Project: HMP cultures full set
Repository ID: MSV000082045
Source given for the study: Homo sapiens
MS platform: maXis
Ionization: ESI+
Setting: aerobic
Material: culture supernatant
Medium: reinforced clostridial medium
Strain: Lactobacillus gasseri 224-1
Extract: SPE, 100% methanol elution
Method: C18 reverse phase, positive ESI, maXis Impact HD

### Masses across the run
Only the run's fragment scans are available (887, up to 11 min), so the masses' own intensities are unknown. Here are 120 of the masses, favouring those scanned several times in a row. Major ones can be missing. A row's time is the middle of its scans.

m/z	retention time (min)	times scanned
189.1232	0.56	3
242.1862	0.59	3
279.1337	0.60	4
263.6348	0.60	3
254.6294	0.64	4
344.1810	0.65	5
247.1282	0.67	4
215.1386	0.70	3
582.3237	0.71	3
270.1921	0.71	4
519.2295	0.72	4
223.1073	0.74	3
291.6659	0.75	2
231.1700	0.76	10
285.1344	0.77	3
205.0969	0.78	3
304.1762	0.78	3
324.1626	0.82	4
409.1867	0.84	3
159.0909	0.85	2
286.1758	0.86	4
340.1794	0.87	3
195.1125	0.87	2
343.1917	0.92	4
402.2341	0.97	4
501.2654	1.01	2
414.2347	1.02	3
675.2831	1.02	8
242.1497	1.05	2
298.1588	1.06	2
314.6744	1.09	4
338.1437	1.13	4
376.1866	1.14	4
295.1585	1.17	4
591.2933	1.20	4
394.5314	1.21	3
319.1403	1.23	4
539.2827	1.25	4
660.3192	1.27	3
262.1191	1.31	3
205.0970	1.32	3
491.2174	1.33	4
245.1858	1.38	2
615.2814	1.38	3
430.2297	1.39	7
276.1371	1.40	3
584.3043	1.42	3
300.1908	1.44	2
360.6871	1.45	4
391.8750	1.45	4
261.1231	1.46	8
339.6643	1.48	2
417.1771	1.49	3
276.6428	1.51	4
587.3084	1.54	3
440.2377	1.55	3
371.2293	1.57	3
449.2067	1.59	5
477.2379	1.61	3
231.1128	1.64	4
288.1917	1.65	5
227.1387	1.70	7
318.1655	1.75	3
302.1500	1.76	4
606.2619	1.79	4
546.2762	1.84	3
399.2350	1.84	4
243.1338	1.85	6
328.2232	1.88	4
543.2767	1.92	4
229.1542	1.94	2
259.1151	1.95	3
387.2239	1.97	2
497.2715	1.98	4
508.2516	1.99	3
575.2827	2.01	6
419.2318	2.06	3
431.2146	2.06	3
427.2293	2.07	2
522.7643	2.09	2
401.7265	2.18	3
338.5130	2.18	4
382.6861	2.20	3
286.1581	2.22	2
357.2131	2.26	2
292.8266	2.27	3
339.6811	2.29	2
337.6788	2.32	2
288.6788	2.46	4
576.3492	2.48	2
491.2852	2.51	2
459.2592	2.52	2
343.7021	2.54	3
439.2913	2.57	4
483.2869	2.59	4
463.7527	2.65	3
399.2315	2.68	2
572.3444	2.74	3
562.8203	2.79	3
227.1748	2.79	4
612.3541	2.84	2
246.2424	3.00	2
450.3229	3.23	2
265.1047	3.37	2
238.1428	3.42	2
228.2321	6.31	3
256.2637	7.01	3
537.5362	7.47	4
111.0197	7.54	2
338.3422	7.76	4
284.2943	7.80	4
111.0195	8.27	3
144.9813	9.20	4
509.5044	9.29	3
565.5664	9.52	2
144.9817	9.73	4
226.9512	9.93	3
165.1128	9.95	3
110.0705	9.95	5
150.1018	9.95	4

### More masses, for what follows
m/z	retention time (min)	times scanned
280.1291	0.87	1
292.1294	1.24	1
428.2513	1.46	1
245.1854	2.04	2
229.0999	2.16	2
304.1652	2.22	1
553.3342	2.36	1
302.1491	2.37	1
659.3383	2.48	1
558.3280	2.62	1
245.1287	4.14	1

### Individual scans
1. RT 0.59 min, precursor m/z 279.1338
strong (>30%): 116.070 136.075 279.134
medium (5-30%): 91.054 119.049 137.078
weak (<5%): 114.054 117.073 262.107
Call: tyrosyl-proline, C14H18N2O4, [M+H]+, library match (level 2). SMILES NC(Cc1ccc(O)cc1)C(=O)N1CCCC1C(=O)O. Compound class: Carboxylic acids and derivatives.
Fragment ions: 91.054 C7H7+ benzyl/tropylium; 114.054 C5H8NO2+ (piece *N1CCCC1C(=O)O); 116.070 C5H10NO2+ (piece *N1CCCC1C(=O)O); 119.049 C8H7O+; 136.075 C8H10NO+ tyrosine immonium; 262.107 C14H16NO4+; 279.134 precursor

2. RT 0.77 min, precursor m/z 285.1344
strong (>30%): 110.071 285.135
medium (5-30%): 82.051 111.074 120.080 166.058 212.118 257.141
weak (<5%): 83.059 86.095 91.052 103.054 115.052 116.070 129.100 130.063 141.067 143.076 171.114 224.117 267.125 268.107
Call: Tentatively CYCLO(-HIS-PHE), O=C1NC(Cc2cnc[nH]2)C(=O)NC1Cc1ccccc1 or a related isomer (C15H16N4O2, [M+H]+). Estimated probability 0.68.
Fragment ions: 83.059 C4H7N2+; 103.054 C8H7+; 110.071 C5H8N3+; 116.070 C5H10NO2+; 212.118 C13H14N3+; 224.117 C14H14N3+; 257.141 C14H17N4O+; 267.125 C15H15N4O+; 268.107 C15H14N3O2+; 285.135 precursor

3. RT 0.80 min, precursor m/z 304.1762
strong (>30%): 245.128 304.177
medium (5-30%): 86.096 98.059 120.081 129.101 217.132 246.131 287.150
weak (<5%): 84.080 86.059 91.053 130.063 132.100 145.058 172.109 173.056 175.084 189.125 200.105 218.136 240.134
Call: Likely N=C(N)NCCCC1NC(=O)C(Cc2ccccc2)NC1=O or a close isomer (C15H21N5O2, [M+H]+). Estimated probability 0.73.
Fragment ions: 84.080 C5H10N+; 86.096 C5H12N+; 91.053 C7H7+; 98.059 C5H8NO+; 129.101 C6H13N2O+; 200.105 C13H14NO+; 217.132 C13H17N2O+; 245.128 C14H17N2O2+; 287.150 C15H19N4O2+; 304.177 precursor

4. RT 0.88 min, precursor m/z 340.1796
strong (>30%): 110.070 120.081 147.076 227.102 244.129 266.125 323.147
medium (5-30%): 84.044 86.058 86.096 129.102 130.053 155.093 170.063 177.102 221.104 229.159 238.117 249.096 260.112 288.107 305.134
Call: Tentatively Alogliptin, Cn1c(=O)cc(N2CCCC(N)C2)n(Cc2ccccc2C#N)c1=O or a related isomer (C18H21N5O2, [M+H]+). A better scan would help confirm this. Estimated probability 0.68.
Fragment ions: 84.044 C4H6NO+; 86.096 C5H12N+; 110.070 C5H8N3+; 129.102 C6H13N2O+; 130.053 C8H6N2+•; 155.093 C6H11N4O+; 177.102 C10H13N2O+; 221.104 C10H13N4O2+; 260.112 C12H14N5O2+; 323.147 C18H19N4O2+
Structure candidates for C18H21N5O2 [M+H]+, most likely first: 38% Alogliptin, Cn1c(=O)cc(N2CCCC(N)C2)n(Cc2ccccc2C#N)c1=O; 62% other

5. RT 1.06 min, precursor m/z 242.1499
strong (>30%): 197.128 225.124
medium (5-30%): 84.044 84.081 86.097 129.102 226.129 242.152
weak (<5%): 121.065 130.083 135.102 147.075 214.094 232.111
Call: Tentatively CC(C)CC1NC(=O)C(CCC(N)=O)NC1=O or a related isomer (C11H19N3O3, [M+H]+). Estimated probability 0.66. Likely class: Carboxylic acids and derivatives.
Fragment ions: 84.044 C4H6NO+; 84.081 C5H10N+; 86.097 C5H12N+; 129.102 C6H13N2O+; 147.075 C5H11N2O3+; 197.128 C10H17N2O2+; 225.124 C11H17N2O3+

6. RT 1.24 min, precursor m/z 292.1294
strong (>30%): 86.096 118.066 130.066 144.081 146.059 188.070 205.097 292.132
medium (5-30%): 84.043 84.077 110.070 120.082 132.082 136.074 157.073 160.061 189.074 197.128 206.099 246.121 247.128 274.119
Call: Tentatively NC(CO)C(=O)NC(Cc1c[nH]c2ccccc12)C(=O)O or a related isomer (C14H17N3O4, [M+H]+). Estimated probability 0.68. Likely class: Carboxylic acids and derivatives.
Fragment ions: 84.043 C4H6NO+; 86.096 C5H12N+; 110.070 C5H8N3+; 118.066 C8H8N+; 130.066 C9H8N+; 132.082 C9H10N+; 144.081 C10H10N+; 146.059 C9H8NO+; 160.061 C6H10NO4+; 188.070 C11H10NO2+; 205.097 C11H13N2O2+; 274.119 C14H16N3O3+

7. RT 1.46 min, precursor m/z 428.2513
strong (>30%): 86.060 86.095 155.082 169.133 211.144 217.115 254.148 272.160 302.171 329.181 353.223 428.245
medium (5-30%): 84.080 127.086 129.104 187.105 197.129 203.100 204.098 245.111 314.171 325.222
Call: Tentatively CC(C)C(N)C(=O)N1CCCC1C(=O)NCC(=O)NC(C(=O)NCC(=O)O)C(C)C or a related isomer (C19H33N5O6, [M+H]+). Estimated probability 0.51. Likely class: Polypeptides.
Fragment ions: 84.080 C5H10N+; 86.060 C4H8NO+; 127.086 C6H11N2O+; 155.082 C7H11N2O2+; 169.133 C9H17N2O+; 197.129 C10H17N2O2+; 204.098 C7H14N3O4+; 211.144 C11H19N2O2+; 254.148 C12H20N3O3+; 272.160 C12H22N3O4+; 314.171 C14H24N3O5+; 325.222 C16H29N4O3+; 329.181 C14H25N4O5+; 428.245 precursor
Structure candidates for C19H33N5O6 [M+H]+, most likely first: 18% CC(C)C(N)C(=O)N1CCCC1C(=O)NCC(=O)NC(C(=O)NCC(=O)O)C(C)C; 6% CC(C)C(N)C(=O)NCC(=O)N1CCCC1C(=O)NC(C(=O)NCC(=O)O)C(C)C (in silico); 76% other

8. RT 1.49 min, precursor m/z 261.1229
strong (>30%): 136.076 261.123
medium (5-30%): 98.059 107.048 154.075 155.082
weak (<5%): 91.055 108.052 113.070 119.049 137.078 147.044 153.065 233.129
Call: C14H16N2O3, seen as [M+H]+. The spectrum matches cyclo(tyrosyl-prolyl), N1=C(O)C2CCCN2C(=O)C1Cc1ccc(O)cc1 (MSI level 2). Compound class: Organic acids and derivatives / Carboxylic acids and derivatives.
Fragment ions: 91.055 C7H7+ benzyl/tropylium; 98.059 C5H8NO+; 107.048 C7H7O+ hydroxybenzyl; 113.070 C5H9N2O+; 119.049 C8H7O+; 136.076 C8H10NO+ tyrosine immonium; 147.044 C9H7O2+; 153.065 C7H9N2O2+ (piece *C1N=C(O)C2CCCN2C1=O); 155.082 C7H11N2O2+ (piece *C1N=C(O)C2CCCN2C1=O); 233.129 C13H17N2O2+; 261.123 precursor

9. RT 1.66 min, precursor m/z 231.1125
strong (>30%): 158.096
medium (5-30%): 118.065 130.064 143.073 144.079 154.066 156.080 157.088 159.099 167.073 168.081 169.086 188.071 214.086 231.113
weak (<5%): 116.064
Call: Formula C13H14N2O2, ion [M+H]+. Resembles Tetrahydroharman-3-carboxylic acid (CC1NC(C(=O)O)Cc2c1[nH]c1ccccc21) but not peak for peak; possibly an isomer.
Fragment ions: 118.065 C8H8N+; 130.064 C9H8N+; 143.073 C10H9N+•; 154.066 C11H8N+; 156.080 C11H10N+; 158.096 C11H12N+; 168.081 C12H10N+; 188.071 C11H10NO2+; 214.086 C13H12NO2+; 231.113 precursor

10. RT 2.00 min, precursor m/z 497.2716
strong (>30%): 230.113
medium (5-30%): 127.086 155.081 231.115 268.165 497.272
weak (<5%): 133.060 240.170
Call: Tentatively CCC(C)C(NC(=O)C1CCCN1C(=O)CN)C(=O)N1CCCC1C(=O)NC(CC(N)=O)C(=O)O or a related isomer (C22H36N6O7, [M+H]+). Estimated probability 0.52. Likely class: Polypeptides.
Fragment ions: 127.086 C6H11N2O+; 155.081 C7H11N2O2+; 230.113 C9H16N3O4+; 268.165 C13H22N3O3+; 497.272 precursor

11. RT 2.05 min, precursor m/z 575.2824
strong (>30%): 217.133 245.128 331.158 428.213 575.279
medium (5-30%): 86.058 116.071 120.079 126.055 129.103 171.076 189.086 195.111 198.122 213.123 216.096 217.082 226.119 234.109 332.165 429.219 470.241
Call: Likely NC(=O)CCC(NC(=O)C1CCCN1C(=O)C1CCCN1C(=O)C(N)Cc1ccccc1)C(=O)NC(CO)C(=O)O or a close isomer (C27H38N6O8, [M+H]+). Estimated probability 0.72. Likely class: Polypeptides.
Fragment ions: 116.071 C5H10NO2+; 126.055 C6H8NO2+; 129.103 C6H13N2O+; 171.076 C7H11N2O3+; 189.086 C7H13N2O4+; 198.122 C9H16N3O2+; 213.123 C10H17N2O3+; 216.096 C8H14N3O4+; 217.133 C13H17N2O+; 245.128 C14H17N2O2+; 332.165 C22H22NO2+; 428.213 C18H30N5O7+; 470.241 C24H32N5O5+; 575.279 precursor

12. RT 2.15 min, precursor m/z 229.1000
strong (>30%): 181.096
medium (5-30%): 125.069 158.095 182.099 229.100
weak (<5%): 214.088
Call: Tentatively cyclo(methionylpropyl), CSCCC1NC(=O)C2CCCN2C1=O or a related isomer (C10H16N2O2S, [M+H]+). Estimated probability 0.64. Likely class: Carboxylic acids and derivatives.
Fragment ions: 125.069 C6H9N2O+; 181.096 C9H13N2O2+; 229.100 precursor

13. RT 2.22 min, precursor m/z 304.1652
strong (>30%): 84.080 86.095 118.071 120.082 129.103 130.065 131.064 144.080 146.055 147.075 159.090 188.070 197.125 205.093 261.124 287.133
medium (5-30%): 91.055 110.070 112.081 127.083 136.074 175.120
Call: Tentatively Val-trp, CC(C)C(N)C(=O)NC(Cc1c[nH]c2ccccc12)C(=O)O or a related isomer (C16H21N3O3, [M+H]+). Estimated probability 0.50. Likely class: Carboxylic acids and derivatives.
Fragment ions: 84.080 C5H10N+; 86.095 C5H12N+; 91.055 C7H7+; 110.070 C5H8N3+; 130.065 C9H8N+; 136.074 C8H10NO+; 144.080 C10H10N+; 146.055 C4H8N3O3+; 147.075 C5H11N2O3+; 188.070 C11H10NO2+; 261.124 C14H17N2O3+

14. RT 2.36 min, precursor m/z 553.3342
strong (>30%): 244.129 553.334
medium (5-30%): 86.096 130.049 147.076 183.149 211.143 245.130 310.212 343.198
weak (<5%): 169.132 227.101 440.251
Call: Tentatively CC(C)CC(N)C(=O)N1CCCC1C(=O)NC(C(=O)N1CCCC1C(=O)NC(CCC(N)=O)C(=O)O)C(C)C or a related isomer (C26H44N6O7, [M+H]+). Estimated probability 0.53.
Fragment ions: 86.096 C5H12N+; 130.049 C5H8NO3+; 147.076 C5H11N2O3+; 183.149 C10H19N2O+; 211.143 C11H19N2O2+; 227.101 C10H15N2O4+; 244.129 C10H18N3O4+; 310.212 C16H28N3O3+; 553.334 precursor

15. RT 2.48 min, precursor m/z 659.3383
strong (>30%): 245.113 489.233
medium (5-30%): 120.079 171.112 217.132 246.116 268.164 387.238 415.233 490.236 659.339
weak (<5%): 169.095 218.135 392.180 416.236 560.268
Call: Likely CC(NC(=O)C(N)C(C)C)C(=O)N1CCCC1C(=O)NC(Cc1ccccc1)C(=O)N1CCCC1C(=O)NC(CCC(=O)O)C(=O)O or a close isomer (C32H46N6O9, [M+H]+). Estimated probability 0.79.
Fragment ions: 171.112 C8H15N2O2+; 217.132 C13H17N2O+; 268.164 C13H22N3O3+; 392.180 C19H26N3O6+; 560.268 C27H38N5O8+; 659.339 precursor

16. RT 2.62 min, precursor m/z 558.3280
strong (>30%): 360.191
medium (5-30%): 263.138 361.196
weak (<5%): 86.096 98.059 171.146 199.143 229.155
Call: Likely CC(C)C(N)C(=O)NC(C(=O)N1CCCC1C(=O)N1CCCC1C(=O)NC(Cc1ccccc1)C(=O)O)C(C)C or a close isomer (C29H43N5O6, [M+H]+). Estimated probability 0.78. Likely class: Polypeptides.
Fragment ions: 199.143 C10H19N2O2+; 263.138 C14H19N2O3+; 360.191 C19H26N3O4+

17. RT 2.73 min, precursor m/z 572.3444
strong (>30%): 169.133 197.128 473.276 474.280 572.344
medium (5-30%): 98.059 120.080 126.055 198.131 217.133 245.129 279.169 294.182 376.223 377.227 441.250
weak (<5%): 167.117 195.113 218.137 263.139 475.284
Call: Tentatively CC(C)CC(NC(=O)C(Cc1ccccc1)NC(=O)C1CCCN1C(=O)C1CCCN1C(=O)C(N)C(C)C)C(=O)O or a related isomer (C30H45N5O6, [M+H]+). Estimated probability 0.59.
Fragment ions: 98.059 C5H8NO+; 126.055 C6H8NO2+; 169.133 C9H17N2O+; 195.113 C10H15N2O2+; 197.128 C10H17N2O2+; 217.133 C13H17N2O+; 245.129 C14H17N2O2+; 279.169 C15H23N2O3+; 473.276 C25H37N4O5+; 572.344 precursor

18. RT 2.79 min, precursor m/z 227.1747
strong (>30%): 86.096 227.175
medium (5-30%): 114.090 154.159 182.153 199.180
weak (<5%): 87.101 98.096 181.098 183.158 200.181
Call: Tentatively Cyclo(L-leucyl-leucyl), CC(C)CC1NC(=O)C(CC(C)C)NC1=O or a related isomer (C12H22N2O2, [M+H]+). Estimated probability 0.51. Likely class: Carboxylic acids and derivatives.
Fragment ions: 86.096 C5H12N+; 98.096 C6H12N+; 114.090 C6H12NO+; 154.159 C10H20N+; 182.153 C11H20NO+; 199.180 C11H23N2O+; 227.175 precursor

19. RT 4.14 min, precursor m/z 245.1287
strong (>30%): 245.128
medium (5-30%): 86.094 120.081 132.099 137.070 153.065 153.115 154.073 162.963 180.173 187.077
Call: Tentatively cyclo(L-Phe-D-Pro), O=C1NC(Cc2ccccc2)C(=O)N2CCCC12 or a related isomer (C14H16N2O2, [M+H]+).

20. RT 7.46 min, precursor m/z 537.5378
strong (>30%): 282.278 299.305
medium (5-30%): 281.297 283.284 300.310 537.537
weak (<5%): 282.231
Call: Tentatively N-[2-(hexadecanoylamino)ethyl]hexadecanamide, CCCCCCCCCCCCCCCC(=O)NCCNC(=O)CCCCCCCCCCCCCCC or a related isomer (C34H68N2O2, [M+H]+). Estimated probability 0.68. Likely class: Fatty Acyls.
Fragment ions: 281.297 C18H37N2+; 282.278 C18H36NO+; 299.305 C18H39N2O+; 537.537 precursor

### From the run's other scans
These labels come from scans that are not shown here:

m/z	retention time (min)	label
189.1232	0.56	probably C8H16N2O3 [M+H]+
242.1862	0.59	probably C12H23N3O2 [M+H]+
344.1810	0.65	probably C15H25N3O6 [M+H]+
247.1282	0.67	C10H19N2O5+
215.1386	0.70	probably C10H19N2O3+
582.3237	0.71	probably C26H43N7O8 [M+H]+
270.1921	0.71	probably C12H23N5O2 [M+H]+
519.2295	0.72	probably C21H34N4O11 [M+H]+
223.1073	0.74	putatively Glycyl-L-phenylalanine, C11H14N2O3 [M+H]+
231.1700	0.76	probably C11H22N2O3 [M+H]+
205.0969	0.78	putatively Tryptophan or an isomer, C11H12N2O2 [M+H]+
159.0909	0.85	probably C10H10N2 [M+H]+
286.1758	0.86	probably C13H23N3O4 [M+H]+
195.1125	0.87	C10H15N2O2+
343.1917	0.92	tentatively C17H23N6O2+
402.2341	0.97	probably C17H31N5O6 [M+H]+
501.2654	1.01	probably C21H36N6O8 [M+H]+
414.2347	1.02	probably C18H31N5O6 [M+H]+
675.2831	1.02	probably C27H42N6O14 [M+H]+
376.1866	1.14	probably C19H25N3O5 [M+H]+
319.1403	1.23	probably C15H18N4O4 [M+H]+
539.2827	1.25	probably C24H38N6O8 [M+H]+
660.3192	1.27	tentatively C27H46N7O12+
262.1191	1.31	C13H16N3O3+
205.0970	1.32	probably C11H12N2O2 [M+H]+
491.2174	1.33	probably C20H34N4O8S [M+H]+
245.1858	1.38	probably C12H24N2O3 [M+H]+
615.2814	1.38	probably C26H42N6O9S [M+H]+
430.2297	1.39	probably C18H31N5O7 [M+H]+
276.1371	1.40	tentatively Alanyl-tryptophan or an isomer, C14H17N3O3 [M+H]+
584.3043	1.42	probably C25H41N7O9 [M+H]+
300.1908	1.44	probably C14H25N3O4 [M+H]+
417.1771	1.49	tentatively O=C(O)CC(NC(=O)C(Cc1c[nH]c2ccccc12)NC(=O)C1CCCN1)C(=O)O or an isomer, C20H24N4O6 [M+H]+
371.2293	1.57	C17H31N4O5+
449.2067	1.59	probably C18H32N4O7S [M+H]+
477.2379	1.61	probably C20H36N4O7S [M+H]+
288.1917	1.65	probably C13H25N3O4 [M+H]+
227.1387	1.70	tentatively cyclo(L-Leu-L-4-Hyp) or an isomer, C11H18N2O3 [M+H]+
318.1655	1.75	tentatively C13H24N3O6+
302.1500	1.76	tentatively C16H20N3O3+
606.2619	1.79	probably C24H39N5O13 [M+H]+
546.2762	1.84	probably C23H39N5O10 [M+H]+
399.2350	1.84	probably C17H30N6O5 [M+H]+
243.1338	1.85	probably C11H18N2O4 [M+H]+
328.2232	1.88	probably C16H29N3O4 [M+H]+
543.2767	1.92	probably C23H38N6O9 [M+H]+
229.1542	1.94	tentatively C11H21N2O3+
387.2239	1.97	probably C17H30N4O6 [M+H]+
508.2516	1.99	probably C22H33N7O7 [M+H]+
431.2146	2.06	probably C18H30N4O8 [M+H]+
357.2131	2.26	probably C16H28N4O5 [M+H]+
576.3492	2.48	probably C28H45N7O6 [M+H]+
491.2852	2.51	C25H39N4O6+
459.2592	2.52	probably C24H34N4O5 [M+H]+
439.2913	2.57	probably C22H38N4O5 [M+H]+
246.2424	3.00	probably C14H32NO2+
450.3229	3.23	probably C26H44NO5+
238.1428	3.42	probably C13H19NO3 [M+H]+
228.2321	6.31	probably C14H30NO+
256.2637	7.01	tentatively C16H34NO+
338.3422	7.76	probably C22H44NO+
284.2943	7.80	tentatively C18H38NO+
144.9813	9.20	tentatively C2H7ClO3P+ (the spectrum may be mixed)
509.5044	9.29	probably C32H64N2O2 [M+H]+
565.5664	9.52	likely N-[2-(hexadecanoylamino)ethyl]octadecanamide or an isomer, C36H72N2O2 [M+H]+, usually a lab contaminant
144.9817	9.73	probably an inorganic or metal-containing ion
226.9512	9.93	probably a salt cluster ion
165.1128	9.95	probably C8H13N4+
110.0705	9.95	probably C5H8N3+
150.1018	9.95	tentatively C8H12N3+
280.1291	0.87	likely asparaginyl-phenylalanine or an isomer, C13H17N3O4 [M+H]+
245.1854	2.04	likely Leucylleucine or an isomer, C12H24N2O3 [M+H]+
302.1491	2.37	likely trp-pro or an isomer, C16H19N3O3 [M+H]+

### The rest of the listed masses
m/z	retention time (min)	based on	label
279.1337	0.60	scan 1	putatively tyrosyl-proline, C14H18N2O4 [M+H]+
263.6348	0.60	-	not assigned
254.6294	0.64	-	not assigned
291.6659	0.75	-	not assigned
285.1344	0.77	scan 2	tentatively CYCLO(-HIS-PHE) or an isomer, C15H16N4O2 [M+H]+
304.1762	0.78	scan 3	likely N=C(N)NCCCC1NC(=O)C(Cc2ccccc2)NC1=O or an isomer, C15H21N5O2 [M+H]+
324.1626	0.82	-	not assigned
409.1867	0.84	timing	probably [2M+H]+ of the molecule that gives 205.0969 (putatively Tryptophan or an isomer)
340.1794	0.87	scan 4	tentatively Alogliptin or an isomer, C18H21N5O2 [M+H]+
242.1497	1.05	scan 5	tentatively CC(C)CC1NC(=O)C(CCC(N)=O)NC1=O or an isomer, C11H19N3O3 [M+H]+
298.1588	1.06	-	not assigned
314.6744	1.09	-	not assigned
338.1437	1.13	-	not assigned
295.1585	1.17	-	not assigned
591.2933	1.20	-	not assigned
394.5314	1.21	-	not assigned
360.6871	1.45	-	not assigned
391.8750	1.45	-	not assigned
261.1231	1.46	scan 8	putatively cyclo(tyrosyl-prolyl), C14H16N2O3 [M+H]+
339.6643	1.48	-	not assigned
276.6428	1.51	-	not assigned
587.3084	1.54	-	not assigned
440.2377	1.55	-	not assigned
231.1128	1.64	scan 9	tentatively Tetrahydroharman-3-carboxylic acid or an isomer, C13H14N2O2 [M+H]+
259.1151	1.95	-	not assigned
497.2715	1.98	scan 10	tentatively CCC(C)C(NC(=O)C1CCCN1C(=O)CN)C(=O)N1CCCC1C(=O)NC(CC(N)=O)C(=O)O or an isomer, C22H36N6O7 [M+H]+
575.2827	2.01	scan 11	likely NC(=O)CCC(NC(=O)C1CCCN1C(=O)C1CCCN1C(=O)C(N)Cc1ccccc1)C(=O)NC(CO)C(=O)O or an isomer, C27H38N6O8 [M+H]+
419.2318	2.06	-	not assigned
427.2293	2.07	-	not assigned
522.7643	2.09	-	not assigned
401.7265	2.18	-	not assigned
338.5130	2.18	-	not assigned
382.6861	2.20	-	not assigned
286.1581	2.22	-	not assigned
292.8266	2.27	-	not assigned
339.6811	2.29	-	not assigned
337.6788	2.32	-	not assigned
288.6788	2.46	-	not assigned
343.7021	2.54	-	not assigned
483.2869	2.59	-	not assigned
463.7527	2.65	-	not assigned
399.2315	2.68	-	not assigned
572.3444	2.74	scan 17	tentatively CC(C)CC(NC(=O)C(Cc1ccccc1)NC(=O)C1CCCN1C(=O)C1CCCN1C(=O)C(N)C(C)C)C(=O)O or an isomer, C30H45N5O6 [M+H]+
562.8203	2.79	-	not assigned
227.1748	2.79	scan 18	tentatively Cyclo(L-leucyl-leucyl) or an isomer, C12H22N2O2 [M+H]+
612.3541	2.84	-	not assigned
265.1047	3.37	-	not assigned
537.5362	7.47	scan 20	tentatively N-[2-(hexadecanoylamino)ethyl]hexadecanamide or an isomer, C34H68N2O2 [M+H]+, usually a lab contaminant
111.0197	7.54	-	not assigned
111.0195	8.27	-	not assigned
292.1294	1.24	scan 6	tentatively NC(CO)C(=O)NC(Cc1c[nH]c2ccccc12)C(=O)O or an isomer, C14H17N3O4 [M+H]+
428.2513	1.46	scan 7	tentatively CC(C)C(N)C(=O)N1CCCC1C(=O)NCC(=O)NC(C(=O)NCC(=O)O)C(C)C or an isomer, C19H33N5O6 [M+H]+
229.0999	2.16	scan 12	tentatively cyclo(methionylpropyl) or an isomer, C10H16N2O2S [M+H]+
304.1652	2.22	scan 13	tentatively Val-trp or an isomer, C16H21N3O3 [M+H]+
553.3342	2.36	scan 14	tentatively CC(C)CC(N)C(=O)N1CCCC1C(=O)NC(C(=O)N1CCCC1C(=O)NC(CCC(N)=O)C(=O)O)C(C)C or an isomer, C26H44N6O7 [M+H]+
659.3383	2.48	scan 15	likely CC(NC(=O)C(N)C(C)C)C(=O)N1CCCC1C(=O)NC(Cc1ccccc1)C(=O)N1CCCC1C(=O)NC(CCC(=O)O)C(=O)O or an isomer, C32H46N6O9 [M+H]+
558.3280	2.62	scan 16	likely CC(C)C(N)C(=O)NC(C(=O)N1CCCC1C(=O)N1CCCC1C(=O)NC(Cc1ccccc1)C(=O)O)C(C)C or an isomer, C29H43N5O6 [M+H]+
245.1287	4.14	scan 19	tentatively cyclo(L-Phe-D-Pro) or an isomer, C14H16N2O2 [M+H]+

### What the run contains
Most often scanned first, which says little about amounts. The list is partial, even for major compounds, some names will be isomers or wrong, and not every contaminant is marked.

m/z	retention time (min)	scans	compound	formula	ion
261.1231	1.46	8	putatively cyclo(tyrosyl-prolyl)	C14H16N2O3	[M+H]+
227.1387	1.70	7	tentatively cyclo(L-Leu-L-4-Hyp) or an isomer	C11H18N2O3	[M+H]+
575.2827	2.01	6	likely NC(=O)CCC(NC(=O)C1CCCN1C(=O)C1CCCN1C(=O)C(N)Cc1ccccc1)C(=O)NC(CO)C(=O)O or an isomer	C27H38N6O8	[M+H]+
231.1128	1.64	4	tentatively Tetrahydroharman-3-carboxylic acid or an isomer	C13H14N2O2	[M+H]+
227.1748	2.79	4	tentatively Cyclo(L-leucyl-leucyl) or an isomer	C12H22N2O2	[M+H]+
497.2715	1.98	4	tentatively CCC(C)C(NC(=O)C1CCCN1C(=O)CN)C(=O)N1CCCC1C(=O)NC(CC(N)=O)C(=O)O or an isomer	C22H36N6O7	[M+H]+
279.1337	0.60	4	putatively tyrosyl-proline	C14H18N2O4	[M+H]+
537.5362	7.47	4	tentatively N-[2-(hexadecanoylamino)ethyl]hexadecanamide or an isomer, usually a lab contaminant	C34H68N2O2	[M+H]+
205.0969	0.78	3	putatively Tryptophan or an isomer	C11H12N2O2	[M+H]+
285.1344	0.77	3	tentatively CYCLO(-HIS-PHE) or an isomer	C15H16N4O2	[M+H]+
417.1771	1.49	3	tentatively O=C(O)CC(NC(=O)C(Cc1c[nH]c2ccccc12)NC(=O)C1CCCN1)C(=O)O or an isomer	C20H24N4O6	[M+H]+
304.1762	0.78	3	likely N=C(N)NCCCC1NC(=O)C(Cc2ccccc2)NC1=O or an isomer	C15H21N5O2	[M+H]+
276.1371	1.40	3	tentatively Alanyl-tryptophan or an isomer	C14H17N3O3	[M+H]+
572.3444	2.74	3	tentatively CC(C)CC(NC(=O)C(Cc1ccccc1)NC(=O)C1CCCN1C(=O)C1CCCN1C(=O)C(N)C(C)C)C(=O)O or an isomer	C30H45N5O6	[M+H]+
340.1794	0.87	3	tentatively Alogliptin or an isomer	C18H21N5O2	[M+H]+
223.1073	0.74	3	putatively Glycyl-L-phenylalanine	C11H14N2O3	[M+H]+
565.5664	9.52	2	likely N-[2-(hexadecanoylamino)ethyl]octadecanamide or an isomer, usually a lab contaminant	C36H72N2O2	[M+H]+
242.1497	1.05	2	tentatively CC(C)CC1NC(=O)C(CCC(N)=O)NC1=O or an isomer	C11H19N3O3	[M+H]+
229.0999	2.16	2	tentatively cyclo(methionylpropyl) or an isomer	C10H16N2O2S	[M+H]+
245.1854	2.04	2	likely Leucylleucine or an isomer	C12H24N2O3	[M+H]+
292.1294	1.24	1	tentatively NC(CO)C(=O)NC(Cc1c[nH]c2ccccc12)C(=O)O or an isomer	C14H17N3O4	[M+H]+
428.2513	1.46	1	tentatively CC(C)C(N)C(=O)N1CCCC1C(=O)NCC(=O)NC(C(=O)NCC(=O)O)C(C)C or an isomer	C19H33N5O6	[M+H]+
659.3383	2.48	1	likely CC(NC(=O)C(N)C(C)C)C(=O)N1CCCC1C(=O)NC(Cc1ccccc1)C(=O)N1CCCC1C(=O)NC(CCC(=O)O)C(=O)O or an isomer	C32H46N6O9	[M+H]+
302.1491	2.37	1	likely trp-pro or an isomer	C16H19N3O3	[M+H]+
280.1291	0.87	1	likely asparaginyl-phenylalanine or an isomer	C13H17N3O4	[M+H]+
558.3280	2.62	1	likely CC(C)C(N)C(=O)NC(C(=O)N1CCCC1C(=O)N1CCCC1C(=O)NC(Cc1ccccc1)C(=O)O)C(C)C or an isomer	C29H43N5O6	[M+H]+
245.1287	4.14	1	tentatively cyclo(L-Phe-D-Pro) or an isomer	C14H16N2O2	[M+H]+
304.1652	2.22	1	tentatively Val-trp or an isomer	C16H21N3O3	[M+H]+
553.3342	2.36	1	tentatively CC(C)CC(N)C(=O)N1CCCC1C(=O)NC(C(=O)N1CCCC1C(=O)NC(CCC(N)=O)C(=O)O)C(C)C or an isomer	C26H44N6O7	[M+H]+